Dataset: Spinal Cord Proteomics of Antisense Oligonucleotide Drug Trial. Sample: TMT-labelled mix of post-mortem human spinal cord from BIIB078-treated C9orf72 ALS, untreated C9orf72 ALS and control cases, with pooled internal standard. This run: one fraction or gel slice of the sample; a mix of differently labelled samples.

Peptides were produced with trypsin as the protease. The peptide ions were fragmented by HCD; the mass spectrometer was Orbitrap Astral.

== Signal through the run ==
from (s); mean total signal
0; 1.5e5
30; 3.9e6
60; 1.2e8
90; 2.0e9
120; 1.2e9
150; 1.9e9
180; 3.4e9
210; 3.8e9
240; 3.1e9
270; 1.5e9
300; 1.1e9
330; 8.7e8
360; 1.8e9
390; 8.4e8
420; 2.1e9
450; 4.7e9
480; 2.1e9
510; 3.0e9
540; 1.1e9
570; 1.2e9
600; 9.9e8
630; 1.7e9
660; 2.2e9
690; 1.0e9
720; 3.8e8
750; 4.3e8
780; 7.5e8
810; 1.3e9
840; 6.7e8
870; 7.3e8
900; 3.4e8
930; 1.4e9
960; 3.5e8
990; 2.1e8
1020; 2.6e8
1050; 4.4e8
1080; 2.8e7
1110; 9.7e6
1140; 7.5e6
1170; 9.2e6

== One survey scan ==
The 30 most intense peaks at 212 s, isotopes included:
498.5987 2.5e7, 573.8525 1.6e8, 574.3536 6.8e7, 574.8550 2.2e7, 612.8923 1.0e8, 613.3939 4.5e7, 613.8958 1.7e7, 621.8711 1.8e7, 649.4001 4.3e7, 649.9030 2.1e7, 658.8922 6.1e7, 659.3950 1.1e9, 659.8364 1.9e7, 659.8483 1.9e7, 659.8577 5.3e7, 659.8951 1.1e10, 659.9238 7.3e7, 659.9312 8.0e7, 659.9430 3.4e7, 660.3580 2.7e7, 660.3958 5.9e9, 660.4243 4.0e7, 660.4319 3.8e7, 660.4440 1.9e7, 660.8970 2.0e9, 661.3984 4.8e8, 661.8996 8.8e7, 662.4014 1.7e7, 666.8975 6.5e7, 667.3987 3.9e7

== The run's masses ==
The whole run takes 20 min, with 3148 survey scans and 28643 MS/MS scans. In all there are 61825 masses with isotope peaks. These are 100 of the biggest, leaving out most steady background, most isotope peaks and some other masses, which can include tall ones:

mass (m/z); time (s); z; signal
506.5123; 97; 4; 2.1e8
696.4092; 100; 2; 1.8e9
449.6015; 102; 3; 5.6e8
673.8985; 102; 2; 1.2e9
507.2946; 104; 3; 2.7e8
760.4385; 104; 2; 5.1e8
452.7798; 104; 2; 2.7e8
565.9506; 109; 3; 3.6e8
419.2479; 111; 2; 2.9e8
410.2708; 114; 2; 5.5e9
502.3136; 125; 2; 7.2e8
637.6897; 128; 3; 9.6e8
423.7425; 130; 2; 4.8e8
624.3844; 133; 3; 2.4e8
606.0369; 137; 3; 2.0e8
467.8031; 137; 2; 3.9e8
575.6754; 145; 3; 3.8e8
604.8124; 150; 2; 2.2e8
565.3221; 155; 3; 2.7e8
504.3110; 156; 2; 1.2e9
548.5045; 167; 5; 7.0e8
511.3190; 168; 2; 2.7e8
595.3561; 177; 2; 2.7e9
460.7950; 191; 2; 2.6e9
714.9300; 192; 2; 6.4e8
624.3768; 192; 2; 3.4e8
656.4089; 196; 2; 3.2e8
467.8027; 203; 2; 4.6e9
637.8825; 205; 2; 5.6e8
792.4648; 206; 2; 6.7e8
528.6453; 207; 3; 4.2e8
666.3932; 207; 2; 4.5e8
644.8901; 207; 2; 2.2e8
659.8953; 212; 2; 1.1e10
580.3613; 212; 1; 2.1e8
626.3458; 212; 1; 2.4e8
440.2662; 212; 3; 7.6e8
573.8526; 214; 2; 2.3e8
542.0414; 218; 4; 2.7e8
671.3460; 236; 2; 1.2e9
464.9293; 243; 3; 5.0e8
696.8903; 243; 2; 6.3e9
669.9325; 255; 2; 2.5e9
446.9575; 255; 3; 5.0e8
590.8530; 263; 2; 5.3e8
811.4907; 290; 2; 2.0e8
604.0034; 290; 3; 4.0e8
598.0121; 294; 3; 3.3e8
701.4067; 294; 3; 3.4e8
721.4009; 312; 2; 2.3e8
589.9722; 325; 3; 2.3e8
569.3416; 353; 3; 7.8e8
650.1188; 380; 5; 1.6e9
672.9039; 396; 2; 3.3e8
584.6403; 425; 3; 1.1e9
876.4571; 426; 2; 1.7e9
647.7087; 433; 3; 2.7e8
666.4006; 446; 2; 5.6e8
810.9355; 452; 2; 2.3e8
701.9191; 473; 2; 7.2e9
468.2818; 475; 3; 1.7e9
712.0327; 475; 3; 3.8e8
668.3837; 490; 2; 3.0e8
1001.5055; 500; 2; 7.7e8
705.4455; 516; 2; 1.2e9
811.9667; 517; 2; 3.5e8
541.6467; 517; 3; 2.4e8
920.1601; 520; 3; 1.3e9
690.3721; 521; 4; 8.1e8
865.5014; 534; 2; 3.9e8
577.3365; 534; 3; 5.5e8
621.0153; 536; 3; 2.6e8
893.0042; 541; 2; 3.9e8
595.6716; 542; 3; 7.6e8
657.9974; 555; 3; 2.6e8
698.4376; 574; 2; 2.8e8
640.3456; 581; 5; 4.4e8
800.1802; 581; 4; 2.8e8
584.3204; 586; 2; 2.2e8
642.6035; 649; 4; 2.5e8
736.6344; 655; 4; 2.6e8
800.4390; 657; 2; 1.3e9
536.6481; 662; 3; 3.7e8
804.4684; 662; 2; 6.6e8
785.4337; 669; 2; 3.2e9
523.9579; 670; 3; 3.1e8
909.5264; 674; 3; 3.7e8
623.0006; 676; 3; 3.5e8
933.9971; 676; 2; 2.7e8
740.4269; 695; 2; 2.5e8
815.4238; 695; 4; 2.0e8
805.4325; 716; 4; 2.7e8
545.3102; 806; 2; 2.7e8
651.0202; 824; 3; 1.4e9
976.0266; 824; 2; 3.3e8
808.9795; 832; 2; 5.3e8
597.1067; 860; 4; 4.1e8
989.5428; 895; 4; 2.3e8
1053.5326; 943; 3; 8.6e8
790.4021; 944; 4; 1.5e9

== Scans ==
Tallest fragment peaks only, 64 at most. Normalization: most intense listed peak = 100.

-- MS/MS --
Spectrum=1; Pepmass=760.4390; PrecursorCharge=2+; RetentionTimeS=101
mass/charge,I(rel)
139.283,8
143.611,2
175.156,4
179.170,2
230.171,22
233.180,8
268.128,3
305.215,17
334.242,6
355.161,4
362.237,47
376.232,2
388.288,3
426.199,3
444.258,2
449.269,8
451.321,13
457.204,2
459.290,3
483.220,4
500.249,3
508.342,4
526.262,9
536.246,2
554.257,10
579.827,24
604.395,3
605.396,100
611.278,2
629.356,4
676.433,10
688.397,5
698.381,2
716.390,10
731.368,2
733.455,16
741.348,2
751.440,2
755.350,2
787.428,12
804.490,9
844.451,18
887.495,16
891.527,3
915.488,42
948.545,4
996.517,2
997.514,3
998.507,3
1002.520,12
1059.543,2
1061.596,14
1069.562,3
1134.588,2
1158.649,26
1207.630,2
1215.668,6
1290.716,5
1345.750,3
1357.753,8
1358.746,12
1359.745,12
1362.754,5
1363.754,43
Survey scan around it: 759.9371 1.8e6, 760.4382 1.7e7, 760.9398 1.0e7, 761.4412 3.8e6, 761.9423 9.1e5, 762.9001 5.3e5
Best candidate: (tmtpro)-GPP(ox)GSAGAPGK(tmtpro), probable
Annotation: 268.128 [PP(ox)G internal], 305.215 [tag ion], 334.242 [a1], 355.161 [PP(ox)GS internal], 362.237 [b1], 426.199 [PP(ox)GSA internal], 451.321 [y1], 457.204 [P(ox)GSAGA internal], 459.290 [b2], 483.220 [PP(ox)GSAG internal], 508.342 [y2], 579.827 [y10^2], 605.396 [y3], 629.356 [b4], 676.433 [y4], 688.397 [a5], 698.381 [b5-18], 716.390 [b5], 733.455 [y5], 751.440 [prec-18^2], 787.428 [b6], 804.490 [y6], 844.451 [b7], 887.495 [a8], 891.527 [y7], 915.488 [b8], 948.545 [y8], 1061.596 [y9], 1069.562 [b10], 1158.649 [y10]

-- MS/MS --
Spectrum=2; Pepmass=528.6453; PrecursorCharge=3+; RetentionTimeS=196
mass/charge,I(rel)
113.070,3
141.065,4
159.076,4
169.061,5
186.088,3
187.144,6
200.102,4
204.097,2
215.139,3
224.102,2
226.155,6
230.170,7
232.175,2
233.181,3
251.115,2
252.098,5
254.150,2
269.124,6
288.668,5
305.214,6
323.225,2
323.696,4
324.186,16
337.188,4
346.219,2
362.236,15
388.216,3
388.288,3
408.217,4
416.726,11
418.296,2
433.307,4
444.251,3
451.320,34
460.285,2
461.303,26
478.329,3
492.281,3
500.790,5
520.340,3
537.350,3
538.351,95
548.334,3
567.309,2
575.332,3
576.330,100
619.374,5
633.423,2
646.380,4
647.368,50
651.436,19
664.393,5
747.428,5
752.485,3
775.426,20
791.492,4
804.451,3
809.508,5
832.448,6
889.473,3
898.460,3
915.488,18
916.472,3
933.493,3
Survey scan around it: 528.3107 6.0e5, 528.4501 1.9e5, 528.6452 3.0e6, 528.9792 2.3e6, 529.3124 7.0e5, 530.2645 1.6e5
Best candidate: (tmtpro)-GVDAQGTLSK(tmtpro), confident
Annotation: 141.065 [GT-18 internal], 159.076 [GT internal], 186.088 [QG internal], 187.144 [TL-28 internal], 200.102 [AQ internal], 215.139 [TL internal], 305.214 [tag ion], 362.236 [b1], 433.307 [a2], 451.320 [y1], 460.285 [y6-18^2], 461.303 [b2], 520.340 [y2-18], 538.351 [y2], 548.334 [a3], 576.330 [b3], 619.374 [a4], 633.423 [y3-18], 647.368 [b4], 651.436 [y3], 747.428 [a5], 752.485 [y4], 775.426 [b5], 791.492 [y5-18], 804.451 [a6], 809.508 [y5], 832.448 [b6], 915.488 [b7-18], 916.472 [b7-17], 933.493 [b7]

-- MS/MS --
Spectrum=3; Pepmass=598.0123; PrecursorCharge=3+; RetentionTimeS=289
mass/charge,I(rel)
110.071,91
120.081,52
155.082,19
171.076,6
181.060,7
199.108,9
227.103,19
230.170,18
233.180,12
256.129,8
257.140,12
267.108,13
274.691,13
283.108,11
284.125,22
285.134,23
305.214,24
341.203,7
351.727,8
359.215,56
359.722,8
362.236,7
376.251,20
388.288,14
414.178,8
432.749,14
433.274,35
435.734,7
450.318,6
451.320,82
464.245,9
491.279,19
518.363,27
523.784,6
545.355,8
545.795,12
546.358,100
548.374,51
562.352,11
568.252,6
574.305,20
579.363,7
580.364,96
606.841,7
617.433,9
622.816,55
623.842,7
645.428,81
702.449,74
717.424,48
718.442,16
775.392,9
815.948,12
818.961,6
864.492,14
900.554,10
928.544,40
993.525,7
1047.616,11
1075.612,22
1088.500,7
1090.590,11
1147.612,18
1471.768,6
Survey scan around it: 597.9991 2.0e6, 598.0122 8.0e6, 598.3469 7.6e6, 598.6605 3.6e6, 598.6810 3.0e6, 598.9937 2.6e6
Best candidate: (tmtpro)-AGLVGPEFHEK(tmtpro), confident
Annotation: 110.071 [imm(H)], 120.081 [imm(F)], 155.082 [GP internal], 199.108 [PE-28 internal], 227.103 [PE internal], 257.140 [FH-28 internal], 267.108 [HE internal], 284.125 [GPE internal], 285.134 [FH internal], 305.214 [tag ion], 359.215 [y3^2], 376.251 [b1], 414.178 [EFH internal], 432.749 [y4^2], 433.274 [b2], 451.320 [y1], 518.363 [a3], 545.795 [y6^2], 546.358 [b3], 562.352 [y2-18], 574.305 [y7^2], 580.364 [y2], 606.841 [b9^2], 617.433 [a4], 623.842 [y8^2], 645.428 [b4], 702.449 [b5], 717.424 [y3], 864.492 [y4], 900.554 [a7], 928.544 [b7], 993.525 [y5], 1047.616 [a8], 1075.612 [b8], 1090.590 [y6], 1147.612 [y7]

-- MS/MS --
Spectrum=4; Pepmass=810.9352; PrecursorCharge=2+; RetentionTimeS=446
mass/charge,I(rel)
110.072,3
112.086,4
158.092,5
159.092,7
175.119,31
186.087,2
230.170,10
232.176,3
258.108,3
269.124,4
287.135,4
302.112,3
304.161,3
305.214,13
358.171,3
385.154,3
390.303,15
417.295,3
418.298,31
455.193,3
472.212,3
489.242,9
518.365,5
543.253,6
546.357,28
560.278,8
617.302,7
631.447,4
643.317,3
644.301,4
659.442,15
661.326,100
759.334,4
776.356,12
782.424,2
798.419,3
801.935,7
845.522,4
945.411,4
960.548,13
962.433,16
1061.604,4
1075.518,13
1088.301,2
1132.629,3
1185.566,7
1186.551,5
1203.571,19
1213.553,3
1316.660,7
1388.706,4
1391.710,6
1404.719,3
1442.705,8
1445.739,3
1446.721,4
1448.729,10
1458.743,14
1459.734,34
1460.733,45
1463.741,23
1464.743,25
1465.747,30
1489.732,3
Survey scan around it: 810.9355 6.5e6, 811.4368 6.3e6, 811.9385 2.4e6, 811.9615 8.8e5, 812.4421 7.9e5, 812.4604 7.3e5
Best candidate: (tmtpro)-LQIWDTAGQER, possible or (tmtpro)-LQLWDTAGQER, unlikely or (tmtpro)-IQLWDTAGQER, unlikely or (tmtpro)-IQIWDTAGQER, unlikely
The sequence fits with Ile and with Leu.
Annotation under the best match: 112.086 [imm(R-17)], 158.092 [y1-17], 159.092 [imm(W)], 175.119 [y1], 186.087 [GQ internal], 258.108 [QE internal], 287.135 [y2-17], 302.112 [WD internal], 304.161 [y2], 305.214 [tag ion], 358.171 [TAGQ internal], 390.303 [a1], 418.298 [b1], 472.212 [y4-17], 489.242 [y4], 518.365 [a2], 543.253 [y5-17], 546.357 [b2], 560.278 [y5], 631.447 [a3], 643.317 [y6-18], 644.301 [y6-17], 659.442 [b3], 661.326 [y6], 776.356 [y7], 801.935 [prec-18^2], 845.522 [b4], 945.411 [y8-17], 960.548 [b5], 962.433 [y8], 1061.604 [b6], 1075.518 [y9], 1132.629 [b7], 1185.566 [y10-18], 1186.551 [y10-17], 1203.571 [y10]

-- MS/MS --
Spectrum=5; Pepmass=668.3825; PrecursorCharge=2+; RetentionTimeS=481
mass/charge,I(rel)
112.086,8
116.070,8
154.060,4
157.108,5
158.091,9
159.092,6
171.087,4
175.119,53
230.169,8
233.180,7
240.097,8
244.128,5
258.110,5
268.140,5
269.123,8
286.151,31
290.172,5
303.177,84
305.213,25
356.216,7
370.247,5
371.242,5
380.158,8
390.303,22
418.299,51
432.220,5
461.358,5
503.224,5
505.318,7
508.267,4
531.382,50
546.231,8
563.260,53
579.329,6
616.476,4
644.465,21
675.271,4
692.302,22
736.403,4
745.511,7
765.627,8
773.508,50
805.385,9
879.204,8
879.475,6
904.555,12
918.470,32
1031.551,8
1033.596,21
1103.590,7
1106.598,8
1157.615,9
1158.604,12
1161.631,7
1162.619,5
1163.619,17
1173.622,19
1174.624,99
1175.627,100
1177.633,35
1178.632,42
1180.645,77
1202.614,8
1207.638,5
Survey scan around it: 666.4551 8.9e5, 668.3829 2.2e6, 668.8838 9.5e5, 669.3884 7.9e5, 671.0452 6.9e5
Best candidate: (tmtpro)-LLIEMEQR, confident
Annotation: 112.086 [imm(R-17)], 157.108 [y1-18], 158.091 [y1-17], 175.119 [y1], 240.097 [EQ-18 internal], 258.110 [EQ internal], 286.151 [y2-17], 303.177 [y2], 305.213 [tag ion], 356.216 [LIE internal], 390.303 [a1], 418.299 [b1], 432.220 [y3], 531.382 [b2], 546.231 [y4-17], 563.260 [y4], 616.476 [a3], 644.465 [b3], 675.271 [y5-17], 692.302 [y5], 745.511 [a4], 773.508 [b4], 805.385 [y6], 904.555 [b5], 918.470 [y7], 1033.596 [b6]

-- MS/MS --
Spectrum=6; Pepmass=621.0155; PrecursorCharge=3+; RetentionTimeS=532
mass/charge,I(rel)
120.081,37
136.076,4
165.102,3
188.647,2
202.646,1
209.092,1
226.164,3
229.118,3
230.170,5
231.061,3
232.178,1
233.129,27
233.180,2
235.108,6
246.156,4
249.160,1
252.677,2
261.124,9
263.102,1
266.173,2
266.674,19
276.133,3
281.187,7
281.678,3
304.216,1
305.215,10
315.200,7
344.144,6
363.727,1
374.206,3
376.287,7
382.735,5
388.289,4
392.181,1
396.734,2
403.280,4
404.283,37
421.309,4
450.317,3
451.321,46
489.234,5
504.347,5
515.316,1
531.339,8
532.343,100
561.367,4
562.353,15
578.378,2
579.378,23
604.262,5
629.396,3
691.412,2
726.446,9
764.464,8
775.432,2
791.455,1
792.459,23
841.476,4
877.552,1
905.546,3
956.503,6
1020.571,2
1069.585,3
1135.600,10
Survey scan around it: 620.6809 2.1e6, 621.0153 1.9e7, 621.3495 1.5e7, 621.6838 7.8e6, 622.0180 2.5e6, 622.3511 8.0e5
Best candidate: (tmtpro)-VQPYLDDFQK(tmtpro), confident
Annotation: 120.081 [imm(F)], 136.076 [imm(Y)], 226.164 [y1^2], 229.118 [LD internal], 231.061 [DD internal], 233.129 [PY-28 internal], 235.108 [DF-28 internal], 261.124 [PY internal], 263.102 [DF internal], 276.133 [FQ internal], 281.678 [y2-17^2], 305.215 [tag ion], 344.144 [LDD internal], 363.727 [y3^2], 374.206 [PYL internal], 376.287 [a1], 392.181 [YLD internal], 404.283 [b1], 451.321 [y1], 489.234 [PYLD internal], 504.347 [a2], 515.316 [b2-17], 532.343 [b2], 561.367 [y2-18], 562.353 [y2-17], 579.378 [y2], 604.262 [PYLDD internal], 629.396 [b3], 726.446 [y3], 764.464 [a4], 775.432 [b4-17], 792.459 [b4], 841.476 [y4], 877.552 [a5], 905.546 [b5], 956.503 [y5], 1020.571 [b6], 1069.585 [y6], 1135.600 [b7]

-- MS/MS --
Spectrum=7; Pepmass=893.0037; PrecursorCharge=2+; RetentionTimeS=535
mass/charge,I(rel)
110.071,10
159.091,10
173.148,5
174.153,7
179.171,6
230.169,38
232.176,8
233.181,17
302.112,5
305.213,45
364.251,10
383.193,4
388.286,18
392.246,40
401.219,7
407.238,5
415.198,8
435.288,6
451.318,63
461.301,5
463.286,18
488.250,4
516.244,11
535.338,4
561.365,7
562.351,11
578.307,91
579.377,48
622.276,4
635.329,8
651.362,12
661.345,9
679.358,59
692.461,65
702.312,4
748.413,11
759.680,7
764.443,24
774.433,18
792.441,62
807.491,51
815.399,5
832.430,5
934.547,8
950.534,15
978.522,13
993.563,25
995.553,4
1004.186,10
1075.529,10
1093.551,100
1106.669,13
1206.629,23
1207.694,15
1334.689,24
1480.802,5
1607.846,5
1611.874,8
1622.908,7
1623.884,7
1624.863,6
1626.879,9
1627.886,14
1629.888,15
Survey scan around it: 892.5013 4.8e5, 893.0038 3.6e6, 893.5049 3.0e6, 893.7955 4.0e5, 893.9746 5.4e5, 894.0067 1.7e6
Best candidate: (tmtpro)-SADTLWDIQK(tmtpro), confident
Annotation: 159.091 [imm(W)], 302.112 [WD internal], 305.213 [tag ion], 364.251 [a1], 392.246 [b1], 401.219 [TLW internal], 415.198 [LWD internal], 435.288 [a2], 451.318 [y1], 463.286 [b2], 516.244 [DTLW internal], 561.365 [y2-18], 562.351 [y2-17], 578.307 [b3], 579.377 [y2], 651.362 [a4], 661.345 [b4-18], 679.358 [b4], 692.461 [y3], 764.443 [a5], 774.433 [b5-18], 792.441 [b5], 807.491 [y4], 978.522 [b6], 993.563 [y5], 1075.529 [b7-18], 1093.551 [b7], 1206.629 [b8], 1207.694 [y7], 1334.689 [b9]

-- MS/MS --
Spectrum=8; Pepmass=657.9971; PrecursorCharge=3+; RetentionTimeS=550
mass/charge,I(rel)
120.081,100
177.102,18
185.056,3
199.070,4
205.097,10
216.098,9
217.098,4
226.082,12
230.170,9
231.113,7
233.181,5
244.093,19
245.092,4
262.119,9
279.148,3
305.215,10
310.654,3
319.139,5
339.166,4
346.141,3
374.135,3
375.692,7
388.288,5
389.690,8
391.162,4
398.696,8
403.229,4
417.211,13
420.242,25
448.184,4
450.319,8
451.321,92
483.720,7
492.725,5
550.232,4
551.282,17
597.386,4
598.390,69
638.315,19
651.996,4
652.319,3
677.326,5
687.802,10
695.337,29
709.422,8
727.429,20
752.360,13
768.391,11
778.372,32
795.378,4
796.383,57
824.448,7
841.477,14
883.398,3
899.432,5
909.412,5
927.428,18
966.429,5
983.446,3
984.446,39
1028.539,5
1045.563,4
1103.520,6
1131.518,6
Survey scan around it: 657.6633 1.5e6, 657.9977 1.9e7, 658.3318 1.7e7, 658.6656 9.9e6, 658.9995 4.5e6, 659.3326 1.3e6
Best candidate: (tmtpro)-DMSGTMGFNEFK(tmtpro), confident
Annotation: 120.081 [imm(F)], 177.102 [GF-28 internal], 205.097 [GF internal], 216.098 [NE-28 internal], 226.082 [NE-18 internal], 244.093 [NE internal], 262.119 [FN internal], 305.215 [tag ion], 319.139 [GFN internal], 391.162 [FNE internal], 420.242 [b1], 448.184 [GFNE internal], 451.321 [y1], 551.282 [b2], 598.390 [y2], 638.315 [b3], 651.996 [prec-18^3], 652.319 [prec-17^3], 677.326 [b4-18], 695.337 [b4], 709.422 [y3-18], 727.429 [y3], 768.391 [a5], 778.372 [b5-18], 796.383 [b5], 824.448 [y4-17], 841.477 [y4], 899.432 [a6], 909.412 [b6-18], 927.428 [b6], 966.429 [b7-18], 984.446 [b7], 1028.539 [y6-17], 1045.563 [y6], 1103.520 [a8], 1131.518 [b8]

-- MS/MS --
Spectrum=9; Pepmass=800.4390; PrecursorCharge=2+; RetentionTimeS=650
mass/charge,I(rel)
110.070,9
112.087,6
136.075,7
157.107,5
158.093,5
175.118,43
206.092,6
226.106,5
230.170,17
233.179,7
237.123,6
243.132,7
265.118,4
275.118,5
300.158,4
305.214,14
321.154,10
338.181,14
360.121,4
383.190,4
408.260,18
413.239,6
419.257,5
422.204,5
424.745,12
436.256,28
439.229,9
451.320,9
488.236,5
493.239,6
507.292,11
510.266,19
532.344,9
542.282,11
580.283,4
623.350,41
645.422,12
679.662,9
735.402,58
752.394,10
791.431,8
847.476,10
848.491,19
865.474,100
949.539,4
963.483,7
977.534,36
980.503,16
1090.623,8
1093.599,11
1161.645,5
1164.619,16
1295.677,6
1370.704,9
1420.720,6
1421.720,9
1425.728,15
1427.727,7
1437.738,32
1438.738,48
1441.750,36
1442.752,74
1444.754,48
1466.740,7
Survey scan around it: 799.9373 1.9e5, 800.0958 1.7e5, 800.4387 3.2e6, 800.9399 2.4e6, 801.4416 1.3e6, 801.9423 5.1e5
Best candidate: (tmtpro)-MALDIEIATYR, confident
Annotation: 112.087 [imm(R-17)], 136.075 [imm(Y)], 157.107 [y1-18], 158.093 [y1-17], 175.118 [y1], 237.123 [TY-28 internal], 243.132 [IE internal], 265.118 [TY internal], 305.214 [tag ion], 321.154 [y2-17], 338.181 [y2], 408.260 [a1], 413.239 [ALDI internal], 422.204 [y3-17], 436.256 [b1], 439.229 [y3], 493.239 [y4-17], 507.292 [b2], 510.266 [y4], 623.350 [y5], 735.402 [b4], 752.394 [y6], 791.431 [prec-18^2], 847.476 [y7-18], 848.491 [b5], 865.474 [y7], 949.539 [a6], 963.483 [y8-17], 977.534 [b6], 980.503 [y8], 1090.623 [b7], 1093.599 [y9], 1161.645 [b8], 1164.619 [y10]

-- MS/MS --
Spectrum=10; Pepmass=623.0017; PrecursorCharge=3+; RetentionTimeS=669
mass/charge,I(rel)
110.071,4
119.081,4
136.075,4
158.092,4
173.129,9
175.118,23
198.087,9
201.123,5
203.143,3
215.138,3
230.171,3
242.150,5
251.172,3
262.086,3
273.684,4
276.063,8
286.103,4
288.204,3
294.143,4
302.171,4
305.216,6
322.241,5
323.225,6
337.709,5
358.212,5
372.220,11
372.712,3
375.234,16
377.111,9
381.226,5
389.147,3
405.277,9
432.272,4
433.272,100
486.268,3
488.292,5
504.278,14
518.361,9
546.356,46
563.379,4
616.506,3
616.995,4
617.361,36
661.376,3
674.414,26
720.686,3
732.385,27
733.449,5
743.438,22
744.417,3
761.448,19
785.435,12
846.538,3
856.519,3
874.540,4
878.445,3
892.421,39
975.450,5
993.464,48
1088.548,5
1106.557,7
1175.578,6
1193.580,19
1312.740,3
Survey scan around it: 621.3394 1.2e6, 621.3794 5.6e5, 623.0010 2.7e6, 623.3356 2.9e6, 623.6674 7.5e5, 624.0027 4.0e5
Best candidate: (tmtpro)-QLQSLTC(cam)DLESLR, confident
Annotation: 158.092 [y1-17], 173.129 [SL-28 internal], 175.118 [y1], 201.123 [SL internal], 215.138 [LT internal], 242.150 [LQ internal], 262.086 [TC(cam) internal], 276.063 [C(cam)D internal], 288.204 [y2], 302.171 [SLT internal], 305.216 [tag ion], 358.212 [y3-17], 375.234 [y3], 377.111 [TC(cam)D internal], 389.147 [C(cam)DL internal], 405.277 [a1], 433.272 [b1], 486.268 [y4-18], 504.278 [y4], 518.361 [a2], 546.356 [b2], 616.995 [prec-18^3], 617.361 [y5], 674.414 [b3], 732.385 [y6], 733.449 [a4], 743.438 [b4-18], 744.417 [b4-17], 761.448 [b4], 846.538 [a5], 856.519 [b5-18], 874.540 [b5], 892.421 [y7], 975.450 [y8-18], 993.464 [y8], 1088.548 [y9-18], 1106.557 [y9], 1175.578 [y10-18], 1193.580 [y10]

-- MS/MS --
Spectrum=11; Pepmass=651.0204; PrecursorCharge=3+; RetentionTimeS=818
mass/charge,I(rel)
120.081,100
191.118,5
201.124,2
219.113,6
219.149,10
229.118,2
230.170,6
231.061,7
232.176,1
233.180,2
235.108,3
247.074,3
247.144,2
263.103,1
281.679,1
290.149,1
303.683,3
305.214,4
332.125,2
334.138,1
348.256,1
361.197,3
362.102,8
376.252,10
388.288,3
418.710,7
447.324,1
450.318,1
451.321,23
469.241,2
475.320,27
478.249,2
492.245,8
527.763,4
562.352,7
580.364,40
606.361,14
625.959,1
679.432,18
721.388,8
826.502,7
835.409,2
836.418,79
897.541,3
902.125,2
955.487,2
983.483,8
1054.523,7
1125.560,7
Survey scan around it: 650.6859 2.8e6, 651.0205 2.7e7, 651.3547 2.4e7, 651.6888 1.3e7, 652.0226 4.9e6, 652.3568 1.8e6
Best candidate: (tmtpro)-AVMDDFAAFVEK(tmtpro), confident
Annotation: 120.081 [imm(F)], 191.118 [FA-28 internal], 201.124 [VE-28 internal], 219.113 [FA internal], 219.149 [FV-28 internal], 229.118 [VE internal], 231.061 [DD internal], 235.108 [DF-28 internal], 247.074 [MD internal], 247.144 [FV internal], 263.103 [DF internal], 281.679 [y2-18^2], 290.149 [FAA internal], 305.214 [tag ion], 334.138 [DFA internal], 348.256 [a1], 362.102 [MDD internal], 376.252 [b1], 447.324 [a2], 451.321 [y1], 475.320 [b2], 562.352 [y2-18], 580.364 [y2], 606.361 [b3], 679.432 [y3], 721.388 [b4], 826.502 [y4], 836.418 [b5], 897.541 [y5], 955.487 [a6], 983.483 [b6], 1054.523 [b7], 1125.560 [b8]

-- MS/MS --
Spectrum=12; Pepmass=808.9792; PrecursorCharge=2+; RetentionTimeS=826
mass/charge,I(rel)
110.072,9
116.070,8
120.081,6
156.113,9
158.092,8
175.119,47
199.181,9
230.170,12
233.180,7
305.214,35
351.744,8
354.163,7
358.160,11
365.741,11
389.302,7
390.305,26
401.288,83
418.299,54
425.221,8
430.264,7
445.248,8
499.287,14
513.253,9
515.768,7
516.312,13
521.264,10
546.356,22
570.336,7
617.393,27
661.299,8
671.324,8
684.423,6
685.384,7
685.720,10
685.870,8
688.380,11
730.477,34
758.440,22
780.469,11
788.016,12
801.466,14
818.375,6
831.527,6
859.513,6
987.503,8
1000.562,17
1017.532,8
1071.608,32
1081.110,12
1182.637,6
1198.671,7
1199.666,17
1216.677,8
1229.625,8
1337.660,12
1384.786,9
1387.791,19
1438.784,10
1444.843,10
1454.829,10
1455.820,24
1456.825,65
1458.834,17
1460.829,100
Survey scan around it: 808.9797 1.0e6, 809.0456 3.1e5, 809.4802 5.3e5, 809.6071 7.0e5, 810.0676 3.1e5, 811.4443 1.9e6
Best candidate: (tmtpro)-IQAIELEDLLR, confident
Annotation: 158.092 [y1-17], 175.119 [y1], 305.214 [tag ion], 358.160 [LED internal], 390.305 [a1], 401.288 [y3], 418.299 [b1], 499.287 [y4-17], 516.312 [y4], 546.356 [b2], 617.393 [b3], 730.477 [b4], 758.440 [y6], 831.527 [a5], 859.513 [b5], 1000.562 [y8], 1071.608 [y9], 1182.637 [y10-17], 1198.671 [b8-18], 1199.666 [y10], 1216.677 [b8]

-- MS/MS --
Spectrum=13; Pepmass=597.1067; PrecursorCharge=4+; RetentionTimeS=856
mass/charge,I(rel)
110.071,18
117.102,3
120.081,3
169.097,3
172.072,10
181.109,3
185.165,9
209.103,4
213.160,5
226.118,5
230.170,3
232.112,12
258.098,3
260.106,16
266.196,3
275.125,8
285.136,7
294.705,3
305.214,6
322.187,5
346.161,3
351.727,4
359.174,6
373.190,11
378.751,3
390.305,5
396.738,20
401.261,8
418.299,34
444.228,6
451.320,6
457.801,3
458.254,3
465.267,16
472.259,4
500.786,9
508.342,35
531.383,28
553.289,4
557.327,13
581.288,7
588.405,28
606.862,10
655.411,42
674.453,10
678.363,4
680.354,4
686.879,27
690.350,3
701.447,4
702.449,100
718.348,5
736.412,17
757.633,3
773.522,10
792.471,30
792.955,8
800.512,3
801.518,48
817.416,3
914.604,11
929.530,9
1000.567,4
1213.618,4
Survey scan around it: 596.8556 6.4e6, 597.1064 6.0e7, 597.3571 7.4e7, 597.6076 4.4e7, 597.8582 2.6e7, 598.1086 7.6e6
Best candidate: (tmtpro)-LLGNVLVC(cam)VLAHHFGK(tmtpro), confident
Annotation: 110.071 [imm(H)], 120.081 [imm(F)], 172.072 [GN internal], 181.109 [AH-28 internal], 185.165 [VL-28 internal], 209.103 [AH internal], 213.160 [VL internal], 232.112 [VC(cam)-28 internal], 260.106 [VC(cam) internal], 275.125 [HH internal], 285.136 [HF internal], 305.214 [tag ion], 322.187 [LAH internal], 346.161 [AHH internal], 359.174 [VC(cam)V internal], 373.190 [LVC(cam) internal], 390.305 [a1], 396.738 [y4^2], 418.299 [b1], 444.228 [C(cam)VLA internal], 451.320 [y1], 458.254 [y9^3], 465.267 [y5^2], 472.259 [VLVC(cam) internal], 500.786 [y6^2], 508.342 [y2], 531.383 [b2], 557.327 [y7^2], 588.405 [b3], 606.862 [y8^2], 655.411 [y3], 674.453 [a4], 678.363 [y9-17^2], 686.879 [y9^2], 702.449 [b4], 736.412 [y10^2], 773.522 [a5], 792.471 [y4], 792.955 [y11^2], 801.518 [b5], 914.604 [b6], 929.530 [y5], 1000.567 [y6]

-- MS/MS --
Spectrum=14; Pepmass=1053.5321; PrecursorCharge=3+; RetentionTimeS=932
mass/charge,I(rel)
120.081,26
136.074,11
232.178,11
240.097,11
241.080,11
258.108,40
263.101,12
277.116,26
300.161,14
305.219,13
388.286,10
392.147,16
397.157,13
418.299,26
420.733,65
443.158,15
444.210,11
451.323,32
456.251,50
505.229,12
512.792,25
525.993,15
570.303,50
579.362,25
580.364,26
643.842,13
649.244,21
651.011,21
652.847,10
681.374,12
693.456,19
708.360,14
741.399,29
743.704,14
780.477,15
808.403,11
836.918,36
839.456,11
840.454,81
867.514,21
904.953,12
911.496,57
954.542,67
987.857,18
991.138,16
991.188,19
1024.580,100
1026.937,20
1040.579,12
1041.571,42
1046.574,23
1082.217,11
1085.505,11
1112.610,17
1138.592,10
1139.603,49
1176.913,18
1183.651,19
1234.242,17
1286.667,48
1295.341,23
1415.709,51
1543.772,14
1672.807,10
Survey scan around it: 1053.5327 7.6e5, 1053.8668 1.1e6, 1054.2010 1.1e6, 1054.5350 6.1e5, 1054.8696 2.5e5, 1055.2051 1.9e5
Best candidate: (tmtpro)-LC(cam)YVALDFEQEMATAASSSSLEK(tmtpro), confident
Annotation: 120.081 [imm(F)], 136.074 [imm(Y)], 240.097 [EQ-18 internal], 258.108 [EQ internal], 263.101 [DF internal], 277.116 [FE internal], 392.147 [DFE internal], 418.299 [b1], 451.323 [y1], 505.229 [LDFE internal], 580.364 [y2], 693.456 [y3], 741.399 [b3], 780.477 [y4], 808.403 [y13^2], 840.454 [b4], 867.514 [y5], 911.496 [b5], 954.542 [y6], 1024.580 [b6], 1041.571 [y7], 1112.610 [y8], 1139.603 [b7], 1183.651 [y9], 1286.667 [b8], 1415.709 [b9], 1543.772 [b10], 1672.807 [b11]

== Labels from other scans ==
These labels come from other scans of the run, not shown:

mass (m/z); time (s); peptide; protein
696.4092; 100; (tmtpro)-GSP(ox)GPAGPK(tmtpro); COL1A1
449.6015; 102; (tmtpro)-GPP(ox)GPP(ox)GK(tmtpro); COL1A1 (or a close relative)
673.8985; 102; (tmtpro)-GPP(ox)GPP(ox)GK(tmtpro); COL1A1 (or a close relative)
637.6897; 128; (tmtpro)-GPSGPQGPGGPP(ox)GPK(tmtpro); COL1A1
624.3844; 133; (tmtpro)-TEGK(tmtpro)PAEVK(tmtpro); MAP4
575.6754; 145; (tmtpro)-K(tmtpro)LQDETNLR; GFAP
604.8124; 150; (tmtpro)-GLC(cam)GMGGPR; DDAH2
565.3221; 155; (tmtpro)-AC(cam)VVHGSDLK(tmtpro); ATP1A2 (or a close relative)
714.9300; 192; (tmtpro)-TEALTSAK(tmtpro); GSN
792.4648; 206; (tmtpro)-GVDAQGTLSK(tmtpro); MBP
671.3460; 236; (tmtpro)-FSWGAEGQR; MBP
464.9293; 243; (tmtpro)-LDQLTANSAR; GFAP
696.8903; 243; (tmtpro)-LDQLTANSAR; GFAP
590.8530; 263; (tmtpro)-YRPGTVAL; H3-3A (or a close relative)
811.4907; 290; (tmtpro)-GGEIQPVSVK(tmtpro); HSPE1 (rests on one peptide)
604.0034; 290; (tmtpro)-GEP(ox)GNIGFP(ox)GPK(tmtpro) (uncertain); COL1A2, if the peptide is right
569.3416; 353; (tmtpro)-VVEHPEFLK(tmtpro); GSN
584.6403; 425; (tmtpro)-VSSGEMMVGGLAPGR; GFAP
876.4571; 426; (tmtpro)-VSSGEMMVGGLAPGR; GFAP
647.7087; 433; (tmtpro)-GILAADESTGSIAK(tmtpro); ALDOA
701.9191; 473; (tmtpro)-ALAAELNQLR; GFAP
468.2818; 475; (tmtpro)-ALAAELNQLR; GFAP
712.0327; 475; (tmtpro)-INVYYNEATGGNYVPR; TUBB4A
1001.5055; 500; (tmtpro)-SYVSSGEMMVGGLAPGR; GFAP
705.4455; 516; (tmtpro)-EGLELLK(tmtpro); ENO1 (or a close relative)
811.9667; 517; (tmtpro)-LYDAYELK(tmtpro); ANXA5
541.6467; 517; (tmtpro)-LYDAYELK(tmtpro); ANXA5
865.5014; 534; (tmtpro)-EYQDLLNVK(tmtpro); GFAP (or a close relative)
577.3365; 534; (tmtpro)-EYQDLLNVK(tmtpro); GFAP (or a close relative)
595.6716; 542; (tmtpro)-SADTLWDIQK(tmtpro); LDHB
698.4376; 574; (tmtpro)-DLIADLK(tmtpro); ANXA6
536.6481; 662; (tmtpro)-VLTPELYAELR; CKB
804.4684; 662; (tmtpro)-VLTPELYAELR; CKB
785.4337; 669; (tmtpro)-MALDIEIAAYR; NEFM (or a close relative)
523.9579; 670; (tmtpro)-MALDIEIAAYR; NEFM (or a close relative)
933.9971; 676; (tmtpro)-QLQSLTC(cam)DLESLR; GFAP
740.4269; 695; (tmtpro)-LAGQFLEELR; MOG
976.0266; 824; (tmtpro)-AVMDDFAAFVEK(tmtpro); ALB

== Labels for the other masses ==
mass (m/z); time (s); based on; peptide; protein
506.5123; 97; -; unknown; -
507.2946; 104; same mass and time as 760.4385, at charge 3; (tmtpro)-GPP(ox)GSAGAPGK(tmtpro); COL1A1
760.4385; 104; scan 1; (tmtpro)-GPP(ox)GSAGAPGK(tmtpro); COL1A1
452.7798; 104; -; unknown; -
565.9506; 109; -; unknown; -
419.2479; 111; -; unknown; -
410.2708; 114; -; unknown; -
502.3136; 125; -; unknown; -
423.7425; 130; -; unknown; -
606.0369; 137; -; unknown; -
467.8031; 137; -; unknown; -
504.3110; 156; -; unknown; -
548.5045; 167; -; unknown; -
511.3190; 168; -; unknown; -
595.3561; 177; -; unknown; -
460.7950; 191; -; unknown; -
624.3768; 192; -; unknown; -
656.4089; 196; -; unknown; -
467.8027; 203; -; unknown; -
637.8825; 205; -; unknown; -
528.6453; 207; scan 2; (tmtpro)-GVDAQGTLSK(tmtpro); MBP
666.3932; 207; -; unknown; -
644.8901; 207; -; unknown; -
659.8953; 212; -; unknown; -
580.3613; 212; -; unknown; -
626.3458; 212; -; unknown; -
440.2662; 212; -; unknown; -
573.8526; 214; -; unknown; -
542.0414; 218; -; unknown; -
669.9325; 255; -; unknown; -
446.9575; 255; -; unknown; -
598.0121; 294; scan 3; (tmtpro)-AGLVGPEFHEK(tmtpro); PLEC
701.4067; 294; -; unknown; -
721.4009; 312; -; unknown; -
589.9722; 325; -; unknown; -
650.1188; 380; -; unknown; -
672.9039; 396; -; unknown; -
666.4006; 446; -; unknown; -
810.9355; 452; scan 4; (tmtpro)-LQIWDTAGQER (I or L uncertain); RAB1A (or a close relative)
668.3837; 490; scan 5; (tmtpro)-LLIEMEQR; CKB
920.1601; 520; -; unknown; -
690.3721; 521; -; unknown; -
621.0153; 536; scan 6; (tmtpro)-VQPYLDDFQK(tmtpro); APOA1
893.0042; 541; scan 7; (tmtpro)-SADTLWDIQK(tmtpro); LDHB
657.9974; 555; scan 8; (tmtpro)-DMSGTMGFNEFK(tmtpro); SRI
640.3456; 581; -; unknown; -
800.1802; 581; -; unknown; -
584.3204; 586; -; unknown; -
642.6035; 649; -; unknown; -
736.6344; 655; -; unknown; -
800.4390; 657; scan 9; (tmtpro)-MALDIEIATYR; VIM (or a close relative)
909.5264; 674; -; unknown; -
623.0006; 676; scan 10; (tmtpro)-QLQSLTC(cam)DLESLR; GFAP
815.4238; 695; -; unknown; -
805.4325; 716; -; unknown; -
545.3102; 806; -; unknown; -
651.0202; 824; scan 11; (tmtpro)-AVMDDFAAFVEK(tmtpro); ALB
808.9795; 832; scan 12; (tmtpro)-IQAIELEDLLR; BGN
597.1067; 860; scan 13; (tmtpro)-LLGNVLVC(cam)VLAHHFGK(tmtpro); HBB (or a close relative)
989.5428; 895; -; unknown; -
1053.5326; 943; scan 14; (tmtpro)-LC(cam)YVALDFEQEMATAASSSSLEK(tmtpro); ACTB (or a close relative)
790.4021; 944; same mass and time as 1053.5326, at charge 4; (tmtpro)-LC(cam)YVALDFEQEMATAASSSSLEK(tmtpro); ACTB (or a close relative)

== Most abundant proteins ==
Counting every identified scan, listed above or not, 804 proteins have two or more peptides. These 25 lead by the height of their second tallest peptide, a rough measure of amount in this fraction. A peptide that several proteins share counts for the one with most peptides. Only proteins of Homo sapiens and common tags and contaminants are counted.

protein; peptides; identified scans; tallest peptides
Glial fibrillary acidic protein (GFAP, P14136); 54; 105; 7.2e9 6.3e9 1.7e9
Collagen alpha-1(I) chain (COL1A1, P02452); 14; 22; 1.8e9 1.2e9 9.6e8
Myelin basic protein (MBP, P02686); 19; 50; 1.2e9 6.7e8 2.0e8
Gelsolin (GSN, P06396); 13; 26; 7.8e8 6.4e8 2.5e7
Creatine kinase B-type (CKB, P12277); 11; 20; 6.6e8 3.0e8 1.1e7
Collagen alpha-2(I) chain (COL1A2, P08123); 8; 17; 4.0e8 1.9e8 1.0e8
Plectin (PLEC, Q15149); 24; 34; 3.3e8 1.2e8 5.8e7
Alpha-crystallin B chain (CRYAB, P02511); 12; 27; 1.5e8 1.2e8 2.8e7
Glycerol-3-phosphate dehydrogenase [NAD(+)], cytoplasmic (GPD1, P21695); 6; 7; 1.2e8 1.1e8 1.3e6
Spectrin beta chain, non-erythrocytic 1 (SPTBN1, Q01082); 24; 33; 1.2e8 8.7e7 2.5e7
Actin, cytoplasmic 1 (ACTB, P60709) (or a close relative); 17; 27; 8.6e8 8.1e7 1.3e7
Versican core protein (VCAN, P13611); 8; 11; 1.3e8 7.0e7 2.2e6
Endoplasmic reticulum chaperone BiP (HSPA5, P11021); 5; 10; 9.3e7 6.3e7 1.4e7
Solute carrier family 25 member 3 (SLC25A3, Q00325); 2; 5; 8.5e7 6.3e7
Vimentin (VIM, P08670); 9; 19; 1.3e9 6.1e7 1.2e7
Filamin-C (FLNC, Q14315); 17; 20; 1.5e8 5.9e7 9.0e6
N(G),N(G)-dimethylarginine dimethylaminohydrolase 1 (DDAH1, O94760); 2; 4; 1.3e8 5.3e7
Sodium/potassium-transporting ATPase subunit alpha-2 (ATP1A2, P50993); 9; 12; 2.7e8 4.9e7 1.1e7
Transketolase (TKT, P29401); 6; 8; 2.0e8 4.5e7 1.3e6
Phosphoglycerate kinase 1 (PGK1, P00558); 4; 8; 4.9e7 4.4e7 1.5e7
Aspartate--tRNA ligase, cytoplasmic (DARS1, P14868); 3; 5; 5.7e7 4.4e7 1.3e6
Hemoglobin subunit beta (HBB, P68871); 13; 29; 4.1e8 4.3e7 3.0e7
Myelin protein P0 (MPZ, P25189); 5; 6; 7.1e7 4.3e7 5.0e6
Cytoplasmic dynein 1 heavy chain 1 (DYNC1H1, Q14204); 22; 32; 6.6e7 4.1e7 3.2e7
ATP-dependent 6-phosphofructokinase, muscle type (PFKM, P08237); 7; 10; 1.7e8 3.6e7 1.7e6